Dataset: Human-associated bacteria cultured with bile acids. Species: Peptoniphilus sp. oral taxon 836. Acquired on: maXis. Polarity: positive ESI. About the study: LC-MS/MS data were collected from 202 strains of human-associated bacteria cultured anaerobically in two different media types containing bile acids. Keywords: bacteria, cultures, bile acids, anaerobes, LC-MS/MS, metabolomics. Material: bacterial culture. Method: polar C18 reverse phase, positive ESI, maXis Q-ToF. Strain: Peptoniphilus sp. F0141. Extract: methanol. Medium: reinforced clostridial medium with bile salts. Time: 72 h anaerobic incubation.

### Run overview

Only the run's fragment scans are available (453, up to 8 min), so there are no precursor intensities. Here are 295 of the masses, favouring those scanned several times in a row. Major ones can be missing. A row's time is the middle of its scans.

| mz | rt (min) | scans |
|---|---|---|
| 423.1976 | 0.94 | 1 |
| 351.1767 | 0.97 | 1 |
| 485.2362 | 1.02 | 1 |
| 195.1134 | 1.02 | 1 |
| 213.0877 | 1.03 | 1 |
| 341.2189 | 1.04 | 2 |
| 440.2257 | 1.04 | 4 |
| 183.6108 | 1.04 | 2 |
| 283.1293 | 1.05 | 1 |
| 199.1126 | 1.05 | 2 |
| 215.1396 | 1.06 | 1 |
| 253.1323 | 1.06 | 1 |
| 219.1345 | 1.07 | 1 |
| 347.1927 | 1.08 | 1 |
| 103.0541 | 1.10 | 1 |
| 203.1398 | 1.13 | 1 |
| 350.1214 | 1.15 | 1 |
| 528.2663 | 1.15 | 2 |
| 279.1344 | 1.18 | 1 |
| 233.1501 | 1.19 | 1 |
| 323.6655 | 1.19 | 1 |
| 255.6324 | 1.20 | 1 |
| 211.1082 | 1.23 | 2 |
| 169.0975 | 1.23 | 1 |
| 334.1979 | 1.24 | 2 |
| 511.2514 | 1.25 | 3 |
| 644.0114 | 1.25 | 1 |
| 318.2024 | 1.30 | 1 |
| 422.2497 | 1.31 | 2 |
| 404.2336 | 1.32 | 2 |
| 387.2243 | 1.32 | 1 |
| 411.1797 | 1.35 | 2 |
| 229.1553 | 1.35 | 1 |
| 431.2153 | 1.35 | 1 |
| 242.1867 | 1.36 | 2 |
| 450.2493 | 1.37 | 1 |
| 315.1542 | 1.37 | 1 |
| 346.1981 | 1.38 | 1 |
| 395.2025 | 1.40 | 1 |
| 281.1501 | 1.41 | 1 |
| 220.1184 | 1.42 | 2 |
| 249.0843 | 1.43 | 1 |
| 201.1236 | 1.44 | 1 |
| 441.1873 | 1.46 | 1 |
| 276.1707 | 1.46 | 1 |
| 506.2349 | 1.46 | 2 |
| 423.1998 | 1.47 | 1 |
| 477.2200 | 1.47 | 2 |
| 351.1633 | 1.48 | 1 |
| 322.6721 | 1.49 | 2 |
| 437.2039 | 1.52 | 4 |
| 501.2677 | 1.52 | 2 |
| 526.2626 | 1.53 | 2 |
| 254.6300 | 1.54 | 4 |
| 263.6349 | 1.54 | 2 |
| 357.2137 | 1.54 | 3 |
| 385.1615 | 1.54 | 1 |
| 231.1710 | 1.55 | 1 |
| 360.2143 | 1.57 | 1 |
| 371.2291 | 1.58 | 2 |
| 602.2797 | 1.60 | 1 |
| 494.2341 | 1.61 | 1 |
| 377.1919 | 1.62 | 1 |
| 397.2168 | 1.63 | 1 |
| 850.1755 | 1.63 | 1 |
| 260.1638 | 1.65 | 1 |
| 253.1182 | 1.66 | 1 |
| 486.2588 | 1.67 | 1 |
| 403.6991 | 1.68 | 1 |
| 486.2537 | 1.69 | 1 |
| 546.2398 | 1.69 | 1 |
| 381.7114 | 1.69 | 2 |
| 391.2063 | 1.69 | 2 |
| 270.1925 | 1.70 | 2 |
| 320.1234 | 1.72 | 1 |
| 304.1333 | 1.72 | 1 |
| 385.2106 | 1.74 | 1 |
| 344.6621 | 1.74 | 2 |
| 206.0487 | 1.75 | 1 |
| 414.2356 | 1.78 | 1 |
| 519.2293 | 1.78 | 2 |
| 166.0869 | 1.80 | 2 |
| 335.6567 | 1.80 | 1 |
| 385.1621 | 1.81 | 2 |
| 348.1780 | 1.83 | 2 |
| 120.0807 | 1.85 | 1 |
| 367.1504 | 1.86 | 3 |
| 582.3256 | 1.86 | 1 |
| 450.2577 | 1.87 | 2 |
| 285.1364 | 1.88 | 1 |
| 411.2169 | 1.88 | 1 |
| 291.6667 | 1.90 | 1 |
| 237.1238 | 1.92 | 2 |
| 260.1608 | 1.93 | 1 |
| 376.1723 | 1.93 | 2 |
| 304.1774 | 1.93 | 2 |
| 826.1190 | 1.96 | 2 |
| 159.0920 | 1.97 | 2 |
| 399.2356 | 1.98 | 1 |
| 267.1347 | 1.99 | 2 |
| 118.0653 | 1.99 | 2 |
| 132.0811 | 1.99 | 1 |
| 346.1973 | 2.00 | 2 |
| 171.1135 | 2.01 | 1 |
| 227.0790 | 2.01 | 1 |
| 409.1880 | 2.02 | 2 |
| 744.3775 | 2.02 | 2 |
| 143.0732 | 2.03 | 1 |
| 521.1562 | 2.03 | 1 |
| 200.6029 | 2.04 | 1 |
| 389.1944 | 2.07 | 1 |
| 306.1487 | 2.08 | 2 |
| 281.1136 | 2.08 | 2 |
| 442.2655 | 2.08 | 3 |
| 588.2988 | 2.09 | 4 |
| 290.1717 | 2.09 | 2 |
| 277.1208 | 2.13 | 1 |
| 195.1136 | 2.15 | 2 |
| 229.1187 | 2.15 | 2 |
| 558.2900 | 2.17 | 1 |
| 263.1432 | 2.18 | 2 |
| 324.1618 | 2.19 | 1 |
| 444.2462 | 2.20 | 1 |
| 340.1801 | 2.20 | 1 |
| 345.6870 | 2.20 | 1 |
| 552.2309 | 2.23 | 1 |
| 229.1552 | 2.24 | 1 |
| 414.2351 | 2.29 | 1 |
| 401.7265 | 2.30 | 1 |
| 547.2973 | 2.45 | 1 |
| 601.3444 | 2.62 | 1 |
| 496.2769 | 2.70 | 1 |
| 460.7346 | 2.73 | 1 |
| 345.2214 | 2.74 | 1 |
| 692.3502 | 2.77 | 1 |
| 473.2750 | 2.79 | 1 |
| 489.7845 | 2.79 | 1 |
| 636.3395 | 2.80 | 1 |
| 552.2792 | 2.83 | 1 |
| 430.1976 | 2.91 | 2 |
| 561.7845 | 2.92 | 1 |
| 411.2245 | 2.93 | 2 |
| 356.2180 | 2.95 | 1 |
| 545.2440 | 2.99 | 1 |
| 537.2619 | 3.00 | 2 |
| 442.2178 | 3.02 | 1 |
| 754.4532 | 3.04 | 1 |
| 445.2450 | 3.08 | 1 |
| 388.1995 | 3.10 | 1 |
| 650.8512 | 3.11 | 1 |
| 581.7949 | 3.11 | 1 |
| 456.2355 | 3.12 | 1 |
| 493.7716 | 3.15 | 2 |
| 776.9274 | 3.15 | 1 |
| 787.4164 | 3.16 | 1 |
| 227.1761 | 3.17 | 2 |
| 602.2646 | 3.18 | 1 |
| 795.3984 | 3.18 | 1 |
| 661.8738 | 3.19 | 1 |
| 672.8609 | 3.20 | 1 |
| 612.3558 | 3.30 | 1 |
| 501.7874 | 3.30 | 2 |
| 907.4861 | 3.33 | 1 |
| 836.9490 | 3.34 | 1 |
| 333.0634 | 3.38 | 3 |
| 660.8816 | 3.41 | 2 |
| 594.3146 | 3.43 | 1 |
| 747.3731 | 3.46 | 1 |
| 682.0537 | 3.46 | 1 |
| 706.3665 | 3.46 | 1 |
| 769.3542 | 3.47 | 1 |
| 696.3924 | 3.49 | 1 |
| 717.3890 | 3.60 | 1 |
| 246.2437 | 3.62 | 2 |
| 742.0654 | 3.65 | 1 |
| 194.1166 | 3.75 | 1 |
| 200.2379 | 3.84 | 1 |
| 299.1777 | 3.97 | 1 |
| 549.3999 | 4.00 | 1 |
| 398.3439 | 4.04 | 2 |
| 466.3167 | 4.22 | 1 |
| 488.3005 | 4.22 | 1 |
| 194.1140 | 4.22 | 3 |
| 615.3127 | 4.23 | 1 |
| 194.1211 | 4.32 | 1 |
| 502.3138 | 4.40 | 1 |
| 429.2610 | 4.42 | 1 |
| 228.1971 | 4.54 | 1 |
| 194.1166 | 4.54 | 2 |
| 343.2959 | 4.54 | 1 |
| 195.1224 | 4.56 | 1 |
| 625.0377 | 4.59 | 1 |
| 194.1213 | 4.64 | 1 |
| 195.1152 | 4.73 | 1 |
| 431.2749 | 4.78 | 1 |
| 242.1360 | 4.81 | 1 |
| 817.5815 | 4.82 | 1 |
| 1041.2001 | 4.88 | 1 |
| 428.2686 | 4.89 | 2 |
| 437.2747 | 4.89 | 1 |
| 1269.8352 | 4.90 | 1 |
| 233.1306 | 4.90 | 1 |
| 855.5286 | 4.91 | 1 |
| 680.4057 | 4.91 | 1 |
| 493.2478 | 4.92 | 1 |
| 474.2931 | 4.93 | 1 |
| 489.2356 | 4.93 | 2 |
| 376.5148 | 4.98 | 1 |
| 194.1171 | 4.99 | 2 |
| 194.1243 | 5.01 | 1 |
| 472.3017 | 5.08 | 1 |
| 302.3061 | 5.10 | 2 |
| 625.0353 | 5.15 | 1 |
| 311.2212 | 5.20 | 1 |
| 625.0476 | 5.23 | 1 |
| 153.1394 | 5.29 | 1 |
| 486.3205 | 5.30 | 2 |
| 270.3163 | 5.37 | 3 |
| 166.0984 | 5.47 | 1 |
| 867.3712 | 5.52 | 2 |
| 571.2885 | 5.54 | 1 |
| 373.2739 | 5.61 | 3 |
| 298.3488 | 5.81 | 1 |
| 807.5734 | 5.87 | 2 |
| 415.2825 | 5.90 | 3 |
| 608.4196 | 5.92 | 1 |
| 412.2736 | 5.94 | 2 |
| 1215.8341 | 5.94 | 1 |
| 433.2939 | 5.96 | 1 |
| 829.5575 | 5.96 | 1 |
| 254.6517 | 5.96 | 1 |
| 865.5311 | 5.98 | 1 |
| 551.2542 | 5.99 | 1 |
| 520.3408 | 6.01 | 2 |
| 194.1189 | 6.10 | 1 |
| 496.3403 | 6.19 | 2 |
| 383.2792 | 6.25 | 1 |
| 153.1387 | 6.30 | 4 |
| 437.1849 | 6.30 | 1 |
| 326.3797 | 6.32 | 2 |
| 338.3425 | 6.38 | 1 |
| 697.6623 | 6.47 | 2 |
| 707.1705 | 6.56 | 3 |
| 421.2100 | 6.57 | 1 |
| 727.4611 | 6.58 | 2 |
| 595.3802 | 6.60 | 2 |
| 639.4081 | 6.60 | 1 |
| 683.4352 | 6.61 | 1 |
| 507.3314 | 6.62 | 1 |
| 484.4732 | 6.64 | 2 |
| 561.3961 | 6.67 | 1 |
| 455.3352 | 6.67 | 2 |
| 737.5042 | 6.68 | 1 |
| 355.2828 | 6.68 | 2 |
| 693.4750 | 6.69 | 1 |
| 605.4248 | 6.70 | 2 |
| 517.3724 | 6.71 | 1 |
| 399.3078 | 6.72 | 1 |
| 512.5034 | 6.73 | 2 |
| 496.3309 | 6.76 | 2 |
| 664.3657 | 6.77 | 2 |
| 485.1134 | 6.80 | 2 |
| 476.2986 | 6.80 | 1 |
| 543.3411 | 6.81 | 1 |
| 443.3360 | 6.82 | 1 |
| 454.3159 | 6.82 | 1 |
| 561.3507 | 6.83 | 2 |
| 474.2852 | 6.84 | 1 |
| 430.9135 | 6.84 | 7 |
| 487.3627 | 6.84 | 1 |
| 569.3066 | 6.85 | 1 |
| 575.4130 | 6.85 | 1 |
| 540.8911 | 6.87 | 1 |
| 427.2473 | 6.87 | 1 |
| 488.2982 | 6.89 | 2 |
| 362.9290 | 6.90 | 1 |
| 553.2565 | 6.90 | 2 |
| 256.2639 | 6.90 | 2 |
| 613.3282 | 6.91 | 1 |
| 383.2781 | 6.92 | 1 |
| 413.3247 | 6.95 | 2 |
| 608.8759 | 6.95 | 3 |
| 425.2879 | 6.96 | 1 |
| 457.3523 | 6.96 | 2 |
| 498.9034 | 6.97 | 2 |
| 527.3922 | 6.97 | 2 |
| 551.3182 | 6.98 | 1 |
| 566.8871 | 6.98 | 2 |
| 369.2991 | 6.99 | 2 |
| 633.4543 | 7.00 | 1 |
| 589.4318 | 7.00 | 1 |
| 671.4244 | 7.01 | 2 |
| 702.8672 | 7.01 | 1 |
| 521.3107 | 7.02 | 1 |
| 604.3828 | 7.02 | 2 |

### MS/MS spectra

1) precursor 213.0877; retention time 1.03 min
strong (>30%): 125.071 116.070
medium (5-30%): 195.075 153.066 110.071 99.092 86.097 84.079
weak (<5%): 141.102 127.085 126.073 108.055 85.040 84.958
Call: Tentatively O=C(O)CC1NC(=O)C2CCCN2C1=O or a related isomer (C9H12N2O4, [M+H]+). Class: Carboxylic acids and derivatives.
Peak formulas, by exact mass:
- m/z 195.075 C9H11N2O3+
- m/z 153.066 C7H9N2O2+
- m/z 125.071 C6H9N2O+
- m/z 116.070 C5H10NO2+
- m/z 99.092 C5H11N2+

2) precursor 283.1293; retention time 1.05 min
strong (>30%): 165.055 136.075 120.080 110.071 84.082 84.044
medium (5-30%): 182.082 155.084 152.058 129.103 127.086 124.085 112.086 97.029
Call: Tentatively Thr-Tyr, CC(O)C(N)C(=O)NC(Cc1ccc(O)cc1)C(=O)O or a related isomer (C13H18N2O5, [M+H]+).
Ranked candidates for C13H18N2O5 [M+H]+:
- 40% Thr-Tyr, CC(O)C(N)C(=O)NC(Cc1ccc(O)cc1)C(=O)O
- 60% other
Peak formulas, by exact mass:
- m/z 182.082 C9H12NO3+
- m/z 165.055 C9H9O3+
- m/z 152.058 C7H8N2O2+•
- m/z 136.075 C8H10NO+
- m/z 129.103 C6H13N2O+
- m/z 127.086 C6H11N2O+
- m/z 120.080 C8H10N+
- m/z 97.029 C5H5O2+
- m/z 84.044 C4H6NO+

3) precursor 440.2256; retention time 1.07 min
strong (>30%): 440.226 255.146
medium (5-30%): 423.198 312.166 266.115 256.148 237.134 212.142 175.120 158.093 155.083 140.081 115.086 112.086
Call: Ion C18H30N7O6+, likely [M+H]+ of C18H29N7O6; structure open. Class: Polypeptides.
Ranked candidates for C18H29N7O6 [M+H]+:
- 16% N=C(N)NCCCC(NC(=O)C1CCCN1C(=O)CNC(=O)C1CCC(=O)N1)C(=O)O (in silico)
- 84% other
Peak formulas, by exact mass:
- m/z 440.226 C18H30N7O6+ precursor
- m/z 423.198 C18H27N6O6+
- m/z 312.166 C13H22N5O4+
- m/z 255.146 C11H19N4O3+
- m/z 158.093 C6H12N3O2+
- m/z 140.081 C6H10N3O+
- m/z 115.086 C5H11N2O+
- m/z 112.086 C5H10N3+

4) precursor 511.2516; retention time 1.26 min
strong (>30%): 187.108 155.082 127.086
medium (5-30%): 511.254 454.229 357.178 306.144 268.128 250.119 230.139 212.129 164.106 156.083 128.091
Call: Tentatively CC(NC(=O)C1CCCN1C(=O)CNC(=O)C1CC(O)CN1C(=O)C1CCCN1C(=O)CN)C(=O)O or a related isomer (C22H34N6O8, [M+H]+). Class: Polypeptides.
Peak formulas, by exact mass:
- m/z 511.254 C22H35N6O8+ precursor
- m/z 454.229 C20H32N5O7+
- m/z 306.144 C15H20N3O4+
- m/z 250.119 C12H16N3O3+
- m/z 212.129 C11H18NO3+
- m/z 187.108 C8H15N2O3+
- m/z 164.106 C10H14NO+
- m/z 155.082 C7H11N2O2+
- m/z 127.086 C6H11N2O+

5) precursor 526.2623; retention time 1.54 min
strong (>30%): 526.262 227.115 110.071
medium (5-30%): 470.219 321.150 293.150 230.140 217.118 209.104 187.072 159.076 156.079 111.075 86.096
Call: Tentatively CC(C)CC(NC(=O)CNC(=O)C(N)CCC(=O)O)C(=O)NC(Cc1cnc[nH]1)C(=O)NC(C)C(=O)O or a related isomer (C22H35N7O8, [M+H]+). Class: Polypeptides.
Ranked candidates for C22H35N7O8 [M+H]+:
- 13% CC(C)CC(NC(=O)CNC(=O)C(N)CCC(=O)O)C(=O)NC(Cc1cnc[nH]1)C(=O)NC(C)C(=O)O
- 87% other
Peak formulas, by exact mass:
- m/z 526.262 C22H36N7O8+ precursor
- m/z 293.150 C15H21N2O4+
- m/z 230.140 C12H16N5+
- m/z 217.118 C9H17N2O4+
- m/z 209.104 C9H13N4O2+
- m/z 159.076 C6H11N2O3+
- m/z 110.071 C5H8N3+
- m/z 86.096 C5H12N+

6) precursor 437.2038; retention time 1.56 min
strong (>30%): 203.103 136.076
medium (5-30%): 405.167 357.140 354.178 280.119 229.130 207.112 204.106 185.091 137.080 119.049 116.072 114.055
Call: Ion C20H29N4O7+, likely [M+H]+ of C20H28N4O7; structure open. Class: Polypeptides.
Peak formulas, by exact mass:
- m/z 357.140 C14H21N4O7+
- m/z 280.119 C14H18NO5+
- m/z 229.130 C9H17N4O3+
- m/z 207.112 C11H15N2O2+
- m/z 203.103 C8H15N2O4+
- m/z 185.091 C8H13N2O3+
- m/z 136.076 C8H10NO+
- m/z 119.049 C8H7O+
- m/z 114.055 C5H8NO2+

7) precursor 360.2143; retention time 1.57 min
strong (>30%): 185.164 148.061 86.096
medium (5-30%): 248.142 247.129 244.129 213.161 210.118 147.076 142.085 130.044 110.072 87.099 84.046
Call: Tentatively Leu-Val-Glu, CC(C)CC(N)C(=O)NC(C(=O)NC(CCC(=O)O)C(=O)O)C(C)C or a related isomer (C16H29N3O6, [M+H]+).
Ranked candidates for C16H29N3O6 [M+H]+:
- 28% Leu-Val-Glu, CC(C)CC(N)C(=O)NC(C(=O)NC(CCC(=O)O)C(=O)O)C(C)C
- 13% Ile-Val-Glu, CCC(C)C(N)C(=O)NC(C(=O)NC(CCC(=O)O)C(=O)O)C(C)C
- 59% other
Peak formulas, by exact mass:
- m/z 247.129 C10H19N2O5+
- m/z 244.129 C10H18N3O4+
- m/z 213.161 C11H21N2O2+
- m/z 185.164 C10H21N2O+
- m/z 148.061 C5H10NO4+
- m/z 147.076 C5H11N2O3+
- m/z 110.072 C5H8N3+
- m/z 86.096 C5H12N+

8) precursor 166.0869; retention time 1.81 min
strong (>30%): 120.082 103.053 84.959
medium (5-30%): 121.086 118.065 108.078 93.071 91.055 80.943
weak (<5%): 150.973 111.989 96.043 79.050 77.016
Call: [M+H]+ of C9H11NO2, probably Phenylalanine, NC(Cc1ccccc1)C(=O)O. A better scan would help confirm this.
Ranked candidates for C9H11NO2 [M+H]+:
- 78% Phenylalanine, NC(Cc1ccccc1)C(=O)O
- 22% other
Peak formulas, by exact mass:
- m/z 120.082 C8H10N+ phenylalanine immonium
- m/z 118.065 C8H8N+
- m/z 103.053 C8H7+
- m/z 91.055 C7H7+ benzyl/tropylium

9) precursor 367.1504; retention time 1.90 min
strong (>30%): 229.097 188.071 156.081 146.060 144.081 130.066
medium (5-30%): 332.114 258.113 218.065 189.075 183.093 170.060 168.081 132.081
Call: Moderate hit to 1-beta-D-Glucopyranosyl-L-tryptophan, C(O)C1OC(n2cc(CC(N)C(=O)O)c3ccccc32)C(O)C(O)C1O; C17H22N2O7 as [M+H]+. The formula is firmer than the structure.
Peak formulas, by exact mass:
- m/z 332.114 C17H18NO6+
- m/z 258.113 C15H16NO3+
- m/z 229.097 C13H13N2O2+
- m/z 218.065 C8H12NO6+
- m/z 188.071 C11H10NO2+
- m/z 170.060 C11H8NO+
- m/z 168.081 C12H10N+
- m/z 156.081 C11H10N+
- m/z 146.060 C9H8NO+
- m/z 144.081 C10H10N+
- m/z 132.081 C9H10N+
- m/z 130.066 C9H8N+

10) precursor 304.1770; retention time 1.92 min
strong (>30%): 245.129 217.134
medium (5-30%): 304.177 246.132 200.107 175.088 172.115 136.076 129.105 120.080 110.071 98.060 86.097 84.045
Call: Likely N=C(N)NCCCC1NC(=O)C(Cc2ccccc2)NC1=O or a close isomer (C15H21N5O2, [M+H]+). Class: Carboxylic acids and derivatives.
Peak formulas, by exact mass:
- m/z 304.177 C15H22N5O2+ precursor
- m/z 245.129 C14H17N2O2+
- m/z 217.134 C13H17N2O+
- m/z 200.107 C13H14NO+
- m/z 136.076 C8H10NO+
- m/z 120.080 C8H10N+
- m/z 110.071 C5H8N3+
- m/z 98.060 C5H8NO+
- m/z 86.097 C5H12N+
- m/z 84.045 C4H6NO+

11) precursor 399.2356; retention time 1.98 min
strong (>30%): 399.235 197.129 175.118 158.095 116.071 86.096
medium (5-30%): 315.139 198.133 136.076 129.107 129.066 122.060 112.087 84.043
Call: Tentatively Pyroglutamylisoleucylarginine, CCC(C)C(NC(=O)C1CCC(=O)N1)C(=O)NC(CCCN=C(N)N)C(=O)O or a related isomer (C17H30N6O5, [M+H]+).
Ranked candidates for C17H30N6O5 [M+H]+:
- 14% Pyroglutamylisoleucylarginine, CCC(C)C(NC(=O)C1CCC(=O)N1)C(=O)NC(CCCN=C(N)N)C(=O)O
- 10% CC(C)CC(NC(=O)C1CCC(=O)N1)C(=O)NC(CCCN=C(N)N)C(=O)O
- 76% other
Peak formulas, by exact mass:
- m/z 399.235 C17H31N6O5+ precursor
- m/z 197.129 C10H17N2O2+
- m/z 175.118 C6H15N4O2+
- m/z 158.095 C11H12N+
- m/z 136.076 C8H10NO+
- m/z 129.066 C5H9N2O2+
- m/z 122.060 C7H8NO+
- m/z 116.071 C5H10NO2+
- m/z 112.087 C5H10N3+
- m/z 86.096 C5H12N+
- m/z 84.043 C4H6NO+

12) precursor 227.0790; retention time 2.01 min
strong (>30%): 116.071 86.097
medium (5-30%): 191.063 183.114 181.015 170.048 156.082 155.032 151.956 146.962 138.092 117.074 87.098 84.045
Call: [M+Na]+ of C11H12N2O2, probably Tryptophan, NC(Cc1c[nH]c2ccccc12)C(=O)O. Class: Indoles and derivatives. Another ion of the same compound would help confirm this.
Peak formulas, by exact mass:
- m/z 116.071 C5H10NO2+
- m/z 84.045 C4H6NO+

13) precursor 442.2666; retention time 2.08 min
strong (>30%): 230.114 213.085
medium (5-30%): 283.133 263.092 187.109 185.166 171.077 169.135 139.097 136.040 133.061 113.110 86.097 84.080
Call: Ion C20H36N5O6+, likely [M+H]+ of C20H35N5O6; structure open. A better scan would help confirm this.
Ranked candidates for C20H35N5O6 [M+H]+:
- 8% CC(C)CC(N)C(=O)NC(C(=O)N1CCCC1C(=O)NC(CC(N)=O)C(=O)O)C(C)C (in silico)
- 5% CCC(C)C(N)C(=O)NC(C(=O)N1CCCC1C(=O)NC(CC(N)=O)C(=O)O)C(C)C (in silico)
- 87% other
Peak formulas, by exact mass:
- m/z 230.114 C9H16N3O4+
- m/z 213.085 C7H11N5O3+•
- m/z 185.166 C10H21N2O+
- m/z 171.077 C7H11N2O3+
- m/z 139.097 C6H11N4+
- m/z 133.061 C4H9N2O3+
- m/z 86.097 C5H12N+
- m/z 84.080 C5H10N+

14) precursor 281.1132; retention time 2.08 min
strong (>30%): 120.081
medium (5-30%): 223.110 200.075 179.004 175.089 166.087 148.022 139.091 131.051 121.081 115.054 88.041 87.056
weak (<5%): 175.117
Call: Tentatively Asp-Phe, NC(CC(=O)O)C(=O)NC(Cc1ccccc1)C(=O)O or a related isomer (C13H16N2O5, [M+H]+). Class: Carboxylic acids and derivatives.
Peak formulas, by exact mass:
- m/z 120.081 C8H10N+
- m/z 115.054 C9H7+
- m/z 87.056 C3H7N2O+

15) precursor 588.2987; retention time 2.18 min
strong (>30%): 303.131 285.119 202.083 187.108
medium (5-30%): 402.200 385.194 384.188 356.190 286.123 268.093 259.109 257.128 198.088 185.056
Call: Ion C24H42N7O10+, likely [M+H]+ of C24H41N7O10; structure open.
Peak formulas, by exact mass:
- m/z 259.109 C14H15N2O3+
- m/z 257.128 C15H17N2O2+
- m/z 198.088 C8H12N3O3+
- m/z 187.108 C8H15N2O3+

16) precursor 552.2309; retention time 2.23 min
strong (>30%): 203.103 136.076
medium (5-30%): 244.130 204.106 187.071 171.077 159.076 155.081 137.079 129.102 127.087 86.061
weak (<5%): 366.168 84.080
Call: Tentatively CC(NC(=O)C(N)CC(=O)O)C(=O)NC(Cc1ccc(O)cc1)C(=O)N1CCCC1C(=O)NC(CO)C(=O)O or a related isomer (C24H33N5O10, [M+H]+). Class: Polypeptides.
Peak formulas, by exact mass:
- m/z 244.130 C10H18N3O4+
- m/z 203.103 C8H15N2O4+
- m/z 187.071 C7H11N2O4+
- m/z 171.077 C7H11N2O3+
- m/z 159.076 C6H11N2O3+
- m/z 155.081 C7H11N2O2+
- m/z 136.076 C8H10NO+
- m/z 129.102 C6H13N2O+
- m/z 127.087 C6H11N2O+
- m/z 86.061 C4H8NO+

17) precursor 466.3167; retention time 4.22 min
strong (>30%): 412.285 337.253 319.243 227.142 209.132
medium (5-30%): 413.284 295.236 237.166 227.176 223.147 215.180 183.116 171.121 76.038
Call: Likely glycocholic acid, CC(CCC(=O)NCC(=O)O)C1CCC2C3C(O)CC4CC(O)CCC4(C)C3CC(O)C12C or a close isomer (C26H43NO6, [M+H]+).

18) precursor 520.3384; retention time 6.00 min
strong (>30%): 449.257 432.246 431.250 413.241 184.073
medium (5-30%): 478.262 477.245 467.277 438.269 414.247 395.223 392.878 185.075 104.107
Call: Lipid: LPC 18:2 (C26H50NO7P, [M+H]+).
Peak formulas, by exact mass:
- m/z 184.073 C5H15NO4P+
- m/z 104.107 C5H14NO+

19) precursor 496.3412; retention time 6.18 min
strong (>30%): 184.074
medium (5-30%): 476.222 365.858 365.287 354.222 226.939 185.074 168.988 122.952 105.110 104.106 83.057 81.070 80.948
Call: Fragments are those of a lysophosphatidylcholine. Mass fits LPC 16:0, C24H50NO7P, as [M+H]+. Branching and the place of the chain on the backbone are not determined.
Peak formulas, by exact mass:
- m/z 184.074 C5H15NO4P+
- m/z 104.106 C5H14NO+
- m/z 81.070 C6H9+

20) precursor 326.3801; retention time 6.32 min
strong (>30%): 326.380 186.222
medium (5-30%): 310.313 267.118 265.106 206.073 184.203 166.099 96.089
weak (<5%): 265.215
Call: Tentatively Didecyl-dimethylammonium, CCCCCCCCCC[N+](C)(C)CCCCCCCCCC or a related isomer (C22H48N, [M]+).

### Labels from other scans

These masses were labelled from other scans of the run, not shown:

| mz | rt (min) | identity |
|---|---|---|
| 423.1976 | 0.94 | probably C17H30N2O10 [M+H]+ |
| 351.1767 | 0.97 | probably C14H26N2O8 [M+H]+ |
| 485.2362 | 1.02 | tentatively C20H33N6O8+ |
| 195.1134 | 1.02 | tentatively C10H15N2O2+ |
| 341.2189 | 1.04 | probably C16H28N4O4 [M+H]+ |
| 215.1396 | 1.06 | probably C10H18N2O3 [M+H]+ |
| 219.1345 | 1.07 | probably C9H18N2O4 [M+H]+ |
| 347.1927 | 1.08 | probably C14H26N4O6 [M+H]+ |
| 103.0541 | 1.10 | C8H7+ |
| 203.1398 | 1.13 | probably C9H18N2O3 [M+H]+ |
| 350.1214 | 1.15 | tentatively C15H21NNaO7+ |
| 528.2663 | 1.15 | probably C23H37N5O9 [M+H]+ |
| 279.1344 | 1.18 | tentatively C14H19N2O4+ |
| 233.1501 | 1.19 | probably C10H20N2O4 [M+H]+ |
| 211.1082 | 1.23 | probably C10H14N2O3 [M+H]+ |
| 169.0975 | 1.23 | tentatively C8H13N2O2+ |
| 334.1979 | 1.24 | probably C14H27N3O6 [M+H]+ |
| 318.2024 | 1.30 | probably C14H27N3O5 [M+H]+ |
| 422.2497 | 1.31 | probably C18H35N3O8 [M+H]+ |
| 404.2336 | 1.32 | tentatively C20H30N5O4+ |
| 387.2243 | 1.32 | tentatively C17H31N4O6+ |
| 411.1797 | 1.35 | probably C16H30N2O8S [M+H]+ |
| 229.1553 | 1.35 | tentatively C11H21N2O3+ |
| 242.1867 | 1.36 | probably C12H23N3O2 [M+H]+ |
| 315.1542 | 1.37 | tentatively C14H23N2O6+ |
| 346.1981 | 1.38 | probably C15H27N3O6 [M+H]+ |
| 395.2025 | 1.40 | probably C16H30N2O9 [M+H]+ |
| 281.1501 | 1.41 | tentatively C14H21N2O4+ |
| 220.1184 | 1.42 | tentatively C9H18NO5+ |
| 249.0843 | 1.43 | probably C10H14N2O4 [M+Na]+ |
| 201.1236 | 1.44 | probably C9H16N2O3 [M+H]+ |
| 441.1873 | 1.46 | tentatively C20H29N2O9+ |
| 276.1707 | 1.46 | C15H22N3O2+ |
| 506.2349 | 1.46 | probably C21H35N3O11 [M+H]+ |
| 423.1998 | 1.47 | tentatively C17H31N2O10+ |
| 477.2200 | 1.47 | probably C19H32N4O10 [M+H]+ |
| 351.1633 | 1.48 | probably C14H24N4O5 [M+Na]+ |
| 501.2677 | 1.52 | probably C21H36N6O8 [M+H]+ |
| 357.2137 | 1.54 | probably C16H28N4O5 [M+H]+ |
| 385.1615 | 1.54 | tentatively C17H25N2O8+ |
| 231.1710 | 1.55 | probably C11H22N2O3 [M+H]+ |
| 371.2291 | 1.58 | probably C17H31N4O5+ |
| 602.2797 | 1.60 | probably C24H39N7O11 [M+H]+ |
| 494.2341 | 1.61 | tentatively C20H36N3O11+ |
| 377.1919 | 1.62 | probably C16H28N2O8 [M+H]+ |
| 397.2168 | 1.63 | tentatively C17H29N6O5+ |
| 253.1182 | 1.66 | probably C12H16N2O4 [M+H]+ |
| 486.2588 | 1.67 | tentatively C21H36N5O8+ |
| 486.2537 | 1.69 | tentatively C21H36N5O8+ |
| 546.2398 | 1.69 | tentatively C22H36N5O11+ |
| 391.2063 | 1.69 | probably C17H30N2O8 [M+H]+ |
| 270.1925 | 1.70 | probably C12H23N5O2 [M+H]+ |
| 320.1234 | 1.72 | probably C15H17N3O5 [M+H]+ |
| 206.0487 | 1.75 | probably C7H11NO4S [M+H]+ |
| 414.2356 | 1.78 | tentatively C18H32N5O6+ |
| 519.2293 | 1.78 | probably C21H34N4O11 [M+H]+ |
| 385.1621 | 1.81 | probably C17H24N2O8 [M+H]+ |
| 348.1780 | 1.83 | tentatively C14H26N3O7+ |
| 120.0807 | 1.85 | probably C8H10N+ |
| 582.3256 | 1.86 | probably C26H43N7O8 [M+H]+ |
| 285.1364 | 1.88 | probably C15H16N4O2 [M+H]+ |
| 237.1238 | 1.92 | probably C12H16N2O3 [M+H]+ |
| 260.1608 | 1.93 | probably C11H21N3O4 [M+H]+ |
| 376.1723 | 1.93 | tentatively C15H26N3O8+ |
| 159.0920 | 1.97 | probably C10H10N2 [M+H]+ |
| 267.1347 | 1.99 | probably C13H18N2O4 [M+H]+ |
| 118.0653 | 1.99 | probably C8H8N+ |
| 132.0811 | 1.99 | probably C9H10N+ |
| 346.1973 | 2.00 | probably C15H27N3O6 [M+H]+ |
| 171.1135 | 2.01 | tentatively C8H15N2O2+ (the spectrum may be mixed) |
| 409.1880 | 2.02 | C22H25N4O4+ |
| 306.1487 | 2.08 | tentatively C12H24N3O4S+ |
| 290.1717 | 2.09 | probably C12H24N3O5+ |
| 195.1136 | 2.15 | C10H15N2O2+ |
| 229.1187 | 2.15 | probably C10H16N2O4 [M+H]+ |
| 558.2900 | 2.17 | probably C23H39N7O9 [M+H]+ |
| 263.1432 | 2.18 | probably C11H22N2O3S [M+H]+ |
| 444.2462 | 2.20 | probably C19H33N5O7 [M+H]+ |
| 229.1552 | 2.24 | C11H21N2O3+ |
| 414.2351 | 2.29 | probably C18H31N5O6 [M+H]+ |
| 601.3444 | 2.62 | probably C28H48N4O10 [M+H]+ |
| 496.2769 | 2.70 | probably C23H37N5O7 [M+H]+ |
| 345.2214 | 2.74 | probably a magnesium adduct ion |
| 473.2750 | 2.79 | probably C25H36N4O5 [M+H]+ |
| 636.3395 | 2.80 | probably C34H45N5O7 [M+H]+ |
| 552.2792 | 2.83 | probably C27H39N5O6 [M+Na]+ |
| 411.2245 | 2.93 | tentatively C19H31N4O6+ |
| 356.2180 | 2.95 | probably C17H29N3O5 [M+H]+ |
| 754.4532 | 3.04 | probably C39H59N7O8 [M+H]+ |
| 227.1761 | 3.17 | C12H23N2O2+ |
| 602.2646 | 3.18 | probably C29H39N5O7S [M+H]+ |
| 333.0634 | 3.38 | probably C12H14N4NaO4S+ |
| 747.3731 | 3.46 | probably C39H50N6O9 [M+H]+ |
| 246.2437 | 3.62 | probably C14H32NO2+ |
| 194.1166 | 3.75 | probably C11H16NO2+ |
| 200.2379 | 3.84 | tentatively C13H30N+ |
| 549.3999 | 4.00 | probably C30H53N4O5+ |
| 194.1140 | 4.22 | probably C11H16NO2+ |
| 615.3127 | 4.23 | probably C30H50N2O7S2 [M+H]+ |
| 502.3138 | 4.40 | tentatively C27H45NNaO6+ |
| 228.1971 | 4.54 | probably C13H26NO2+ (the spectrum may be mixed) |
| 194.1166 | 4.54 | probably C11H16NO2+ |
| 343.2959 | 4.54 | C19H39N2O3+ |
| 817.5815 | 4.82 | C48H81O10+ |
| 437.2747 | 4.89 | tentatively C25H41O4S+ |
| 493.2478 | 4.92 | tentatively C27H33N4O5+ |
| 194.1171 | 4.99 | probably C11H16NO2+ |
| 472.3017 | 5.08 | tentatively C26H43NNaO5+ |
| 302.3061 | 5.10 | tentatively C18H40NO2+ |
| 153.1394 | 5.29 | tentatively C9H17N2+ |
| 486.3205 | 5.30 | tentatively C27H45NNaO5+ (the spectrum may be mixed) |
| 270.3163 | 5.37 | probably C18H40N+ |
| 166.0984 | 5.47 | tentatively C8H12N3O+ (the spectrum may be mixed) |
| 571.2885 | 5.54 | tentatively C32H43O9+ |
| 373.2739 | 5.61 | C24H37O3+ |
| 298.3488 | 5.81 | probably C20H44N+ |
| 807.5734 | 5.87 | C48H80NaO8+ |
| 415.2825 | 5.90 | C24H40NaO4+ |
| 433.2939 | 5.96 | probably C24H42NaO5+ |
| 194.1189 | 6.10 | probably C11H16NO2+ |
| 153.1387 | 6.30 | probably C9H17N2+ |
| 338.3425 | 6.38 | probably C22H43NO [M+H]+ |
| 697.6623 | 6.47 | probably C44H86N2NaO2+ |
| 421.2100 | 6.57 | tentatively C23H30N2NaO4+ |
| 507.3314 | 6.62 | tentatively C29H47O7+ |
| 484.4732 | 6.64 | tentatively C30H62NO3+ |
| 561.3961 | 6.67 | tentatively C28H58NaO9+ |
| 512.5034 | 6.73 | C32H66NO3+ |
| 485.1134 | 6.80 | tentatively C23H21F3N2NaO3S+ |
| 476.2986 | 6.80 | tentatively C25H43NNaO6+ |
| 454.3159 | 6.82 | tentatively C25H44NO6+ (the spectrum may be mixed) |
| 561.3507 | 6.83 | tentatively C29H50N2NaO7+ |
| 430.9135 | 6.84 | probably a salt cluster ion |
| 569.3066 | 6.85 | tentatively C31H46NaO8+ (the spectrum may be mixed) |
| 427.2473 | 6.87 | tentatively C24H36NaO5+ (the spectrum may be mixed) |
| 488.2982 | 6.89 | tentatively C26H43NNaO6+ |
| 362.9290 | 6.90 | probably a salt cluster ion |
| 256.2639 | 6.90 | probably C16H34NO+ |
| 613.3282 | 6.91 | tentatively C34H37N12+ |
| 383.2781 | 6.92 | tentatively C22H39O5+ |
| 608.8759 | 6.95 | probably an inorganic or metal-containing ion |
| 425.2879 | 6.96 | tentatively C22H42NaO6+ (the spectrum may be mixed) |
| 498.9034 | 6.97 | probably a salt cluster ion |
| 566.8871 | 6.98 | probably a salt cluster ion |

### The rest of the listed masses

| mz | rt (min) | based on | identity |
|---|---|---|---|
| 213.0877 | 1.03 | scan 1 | tentatively O=C(O)CC1NC(=O)C2CCCN2C1=O or an isomer, C9H12N2O4 [M+H]+ |
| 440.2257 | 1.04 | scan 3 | probably C18H29N7O6 [M+H]+ |
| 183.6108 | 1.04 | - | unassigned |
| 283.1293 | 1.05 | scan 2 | tentatively Thr-Tyr or an isomer, C13H18N2O5 [M+H]+ |
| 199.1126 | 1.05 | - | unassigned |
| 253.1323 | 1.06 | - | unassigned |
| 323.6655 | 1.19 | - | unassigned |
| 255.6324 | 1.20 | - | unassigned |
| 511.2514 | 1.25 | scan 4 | tentatively CC(NC(=O)C1CCCN1C(=O)CNC(=O)C1CC(O)CN1C(=O)C1CCCN1C(=O)CN)C(=O)O or an isomer, C22H34N6O8 [M+H]+ |
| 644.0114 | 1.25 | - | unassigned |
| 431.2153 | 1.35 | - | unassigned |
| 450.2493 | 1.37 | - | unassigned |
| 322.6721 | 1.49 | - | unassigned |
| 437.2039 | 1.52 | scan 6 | probably C20H28N4O7 [M+H]+ |
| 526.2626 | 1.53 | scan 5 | tentatively CC(C)CC(NC(=O)CNC(=O)C(N)CCC(=O)O)C(=O)NC(Cc1cnc[nH]1)C(=O)NC(C)C(=O)O or an isomer, C22H35N7O8 [M+H]+ |
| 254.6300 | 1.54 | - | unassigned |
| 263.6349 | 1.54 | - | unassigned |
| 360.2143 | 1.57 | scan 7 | tentatively Leu-Val-Glu or an isomer, C16H29N3O6 [M+H]+ |
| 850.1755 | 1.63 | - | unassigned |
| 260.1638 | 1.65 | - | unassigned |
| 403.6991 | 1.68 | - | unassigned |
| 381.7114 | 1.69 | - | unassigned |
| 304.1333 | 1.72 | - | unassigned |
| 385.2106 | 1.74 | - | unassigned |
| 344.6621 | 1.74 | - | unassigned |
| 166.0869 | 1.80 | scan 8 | likely Phenylalanine, C9H11NO2 [M+H]+ |
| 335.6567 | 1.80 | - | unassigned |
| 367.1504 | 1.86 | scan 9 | tentatively 1-beta-D-Glucopyranosyl-L-tryptophan or an isomer, C17H22N2O7 [M+H]+ |
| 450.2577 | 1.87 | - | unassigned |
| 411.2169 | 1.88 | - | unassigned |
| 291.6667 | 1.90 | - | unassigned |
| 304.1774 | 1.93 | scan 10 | likely N=C(N)NCCCC1NC(=O)C(Cc2ccccc2)NC1=O or an isomer, C15H21N5O2 [M+H]+ |
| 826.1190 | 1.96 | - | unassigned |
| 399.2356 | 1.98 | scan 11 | tentatively Pyroglutamylisoleucylarginine or an isomer, C17H30N6O5 [M+H]+ |
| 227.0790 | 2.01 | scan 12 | likely Tryptophan, C11H12N2O2 [M+Na]+ |
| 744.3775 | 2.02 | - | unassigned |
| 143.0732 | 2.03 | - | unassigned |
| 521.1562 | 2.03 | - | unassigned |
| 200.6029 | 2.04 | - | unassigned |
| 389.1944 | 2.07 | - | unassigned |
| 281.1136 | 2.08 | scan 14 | tentatively Asp-Phe or an isomer, C13H16N2O5 [M+H]+ |
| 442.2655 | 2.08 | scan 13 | probably C20H35N5O6 [M+H]+ |
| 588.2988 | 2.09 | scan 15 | probably C24H41N7O10 [M+H]+ |
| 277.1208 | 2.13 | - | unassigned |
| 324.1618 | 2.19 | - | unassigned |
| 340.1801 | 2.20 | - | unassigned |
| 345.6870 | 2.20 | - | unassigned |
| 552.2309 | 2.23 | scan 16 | tentatively CC(NC(=O)C(N)CC(=O)O)C(=O)NC(Cc1ccc(O)cc1)C(=O)N1CCCC1C(=O)NC(CO)C(=O)O or an isomer, C24H33N5O10 [M+H]+ |
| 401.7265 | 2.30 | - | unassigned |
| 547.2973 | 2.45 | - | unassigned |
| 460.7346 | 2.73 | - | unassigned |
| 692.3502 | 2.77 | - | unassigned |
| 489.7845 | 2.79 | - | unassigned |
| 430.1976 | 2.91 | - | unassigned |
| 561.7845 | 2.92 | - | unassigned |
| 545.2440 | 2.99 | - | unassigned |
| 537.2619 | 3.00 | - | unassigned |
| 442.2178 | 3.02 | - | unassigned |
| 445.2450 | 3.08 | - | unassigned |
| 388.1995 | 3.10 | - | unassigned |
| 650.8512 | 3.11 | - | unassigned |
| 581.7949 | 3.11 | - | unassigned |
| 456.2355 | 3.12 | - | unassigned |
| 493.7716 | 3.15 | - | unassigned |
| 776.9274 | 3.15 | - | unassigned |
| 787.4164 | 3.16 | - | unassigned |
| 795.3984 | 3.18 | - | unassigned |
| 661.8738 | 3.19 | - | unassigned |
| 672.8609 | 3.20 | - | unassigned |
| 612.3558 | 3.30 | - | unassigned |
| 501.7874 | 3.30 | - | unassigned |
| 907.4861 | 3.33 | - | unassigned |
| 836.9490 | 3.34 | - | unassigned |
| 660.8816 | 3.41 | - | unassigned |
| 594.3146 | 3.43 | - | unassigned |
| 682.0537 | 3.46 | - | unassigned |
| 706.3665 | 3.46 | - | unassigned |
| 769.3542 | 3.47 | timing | probably [M+Na]+ of the molecule that gives 747.3731 (C39H50N6O9) |
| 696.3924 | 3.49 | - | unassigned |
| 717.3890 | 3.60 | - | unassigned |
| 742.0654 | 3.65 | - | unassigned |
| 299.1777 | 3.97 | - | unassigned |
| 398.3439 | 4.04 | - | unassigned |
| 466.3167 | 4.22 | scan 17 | likely glycocholic acid or an isomer, C26H43NO6 [M+H]+ |
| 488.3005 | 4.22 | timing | probably [M+Na]+ of the molecule that gives 466.3167 (likely glycocholic acid or an isomer) |
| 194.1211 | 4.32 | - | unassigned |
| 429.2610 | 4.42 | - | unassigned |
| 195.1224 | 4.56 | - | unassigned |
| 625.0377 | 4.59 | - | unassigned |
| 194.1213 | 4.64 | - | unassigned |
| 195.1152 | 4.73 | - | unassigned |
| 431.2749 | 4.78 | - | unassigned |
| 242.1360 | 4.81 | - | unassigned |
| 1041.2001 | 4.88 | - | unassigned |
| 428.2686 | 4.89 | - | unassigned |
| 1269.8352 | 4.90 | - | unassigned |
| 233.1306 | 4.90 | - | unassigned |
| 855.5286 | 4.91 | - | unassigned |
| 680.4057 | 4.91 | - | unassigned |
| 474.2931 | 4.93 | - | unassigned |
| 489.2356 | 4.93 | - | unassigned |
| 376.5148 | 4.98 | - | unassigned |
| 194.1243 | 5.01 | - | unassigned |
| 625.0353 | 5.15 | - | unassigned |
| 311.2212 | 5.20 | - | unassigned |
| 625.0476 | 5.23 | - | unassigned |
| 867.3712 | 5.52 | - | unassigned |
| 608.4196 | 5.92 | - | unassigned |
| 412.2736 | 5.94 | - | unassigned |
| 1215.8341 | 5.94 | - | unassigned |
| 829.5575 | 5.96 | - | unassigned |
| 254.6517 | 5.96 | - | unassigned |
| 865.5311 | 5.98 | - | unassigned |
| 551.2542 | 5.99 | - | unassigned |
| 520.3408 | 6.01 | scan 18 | LPC 18:2, C26H50NO7P [M+H]+ |
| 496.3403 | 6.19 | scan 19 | LPC 16:0, C24H50NO7P [M+H]+ |
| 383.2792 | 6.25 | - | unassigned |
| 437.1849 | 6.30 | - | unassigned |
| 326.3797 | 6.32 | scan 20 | tentatively Didecyl-dimethylammonium or an isomer, C22H48N [M]+, usually a lab contaminant |
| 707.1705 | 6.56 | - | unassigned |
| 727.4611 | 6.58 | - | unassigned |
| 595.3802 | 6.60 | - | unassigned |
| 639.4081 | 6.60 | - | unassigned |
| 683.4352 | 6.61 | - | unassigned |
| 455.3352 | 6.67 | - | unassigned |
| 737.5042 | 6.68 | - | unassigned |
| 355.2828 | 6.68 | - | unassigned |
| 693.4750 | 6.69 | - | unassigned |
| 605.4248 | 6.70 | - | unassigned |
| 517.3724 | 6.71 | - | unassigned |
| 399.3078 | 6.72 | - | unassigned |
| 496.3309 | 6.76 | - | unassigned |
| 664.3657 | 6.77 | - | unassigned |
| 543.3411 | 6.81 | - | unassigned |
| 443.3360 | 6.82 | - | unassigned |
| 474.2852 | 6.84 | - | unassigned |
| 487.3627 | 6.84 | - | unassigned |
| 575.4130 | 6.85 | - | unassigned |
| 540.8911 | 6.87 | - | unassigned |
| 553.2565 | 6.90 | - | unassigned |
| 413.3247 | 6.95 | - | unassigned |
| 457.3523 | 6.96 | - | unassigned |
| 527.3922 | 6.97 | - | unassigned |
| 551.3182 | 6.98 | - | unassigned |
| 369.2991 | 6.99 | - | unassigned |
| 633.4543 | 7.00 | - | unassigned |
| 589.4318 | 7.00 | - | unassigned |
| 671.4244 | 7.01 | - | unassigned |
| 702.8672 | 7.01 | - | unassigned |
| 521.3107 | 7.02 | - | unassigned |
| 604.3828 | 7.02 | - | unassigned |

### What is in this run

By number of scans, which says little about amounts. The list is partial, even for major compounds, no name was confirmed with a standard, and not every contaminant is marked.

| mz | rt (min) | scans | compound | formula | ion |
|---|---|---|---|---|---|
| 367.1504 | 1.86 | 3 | tentatively 1-beta-D-Glucopyranosyl-L-tryptophan or an isomer | C17H22N2O7 | [M+H]+ |
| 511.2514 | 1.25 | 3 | tentatively CC(NC(=O)C1CCCN1C(=O)CNC(=O)C1CC(O)CN1C(=O)C1CCCN1C(=O)CN)C(=O)O or an isomer | C22H34N6O8 | [M+H]+ |
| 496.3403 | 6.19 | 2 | LPC 16:0 | C24H50NO7P | [M+H]+ |
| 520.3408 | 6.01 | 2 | LPC 18:2 | C26H50NO7P | [M+H]+ |
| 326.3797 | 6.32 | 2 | tentatively Didecyl-dimethylammonium or an isomer, usually a lab contaminant | C22H48N | [M]+ |
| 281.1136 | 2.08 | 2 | tentatively Asp-Phe or an isomer | C13H16N2O5 | [M+H]+ |
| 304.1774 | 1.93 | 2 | likely N=C(N)NCCCC1NC(=O)C(Cc2ccccc2)NC1=O or an isomer | C15H21N5O2 | [M+H]+ |
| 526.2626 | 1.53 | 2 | tentatively CC(C)CC(NC(=O)CNC(=O)C(N)CCC(=O)O)C(=O)NC(Cc1cnc[nH]1)C(=O)NC(C)C(=O)O or an isomer | C22H35N7O8 | [M+H]+ |
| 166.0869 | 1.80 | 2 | likely Phenylalanine | C9H11NO2 | [M+H]+ |
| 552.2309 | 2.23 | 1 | tentatively CC(NC(=O)C(N)CC(=O)O)C(=O)NC(Cc1ccc(O)cc1)C(=O)N1CCCC1C(=O)NC(CO)C(=O)O or an isomer | C24H33N5O10 | [M+H]+ |
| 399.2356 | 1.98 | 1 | tentatively Pyroglutamylisoleucylarginine or an isomer | C17H30N6O5 | [M+H]+ |
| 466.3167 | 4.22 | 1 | likely glycocholic acid or an isomer | C26H43NO6 | [M+H]+ |
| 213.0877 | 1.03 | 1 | tentatively O=C(O)CC1NC(=O)C2CCCN2C1=O or an isomer | C9H12N2O4 | [M+H]+ |
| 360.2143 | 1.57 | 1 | tentatively Leu-Val-Glu or an isomer | C16H29N3O6 | [M+H]+ |
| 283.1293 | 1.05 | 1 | tentatively Thr-Tyr or an isomer | C13H18N2O5 | [M+H]+ |
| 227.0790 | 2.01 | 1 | likely Tryptophan | C11H12N2O2 | [M+Na]+ |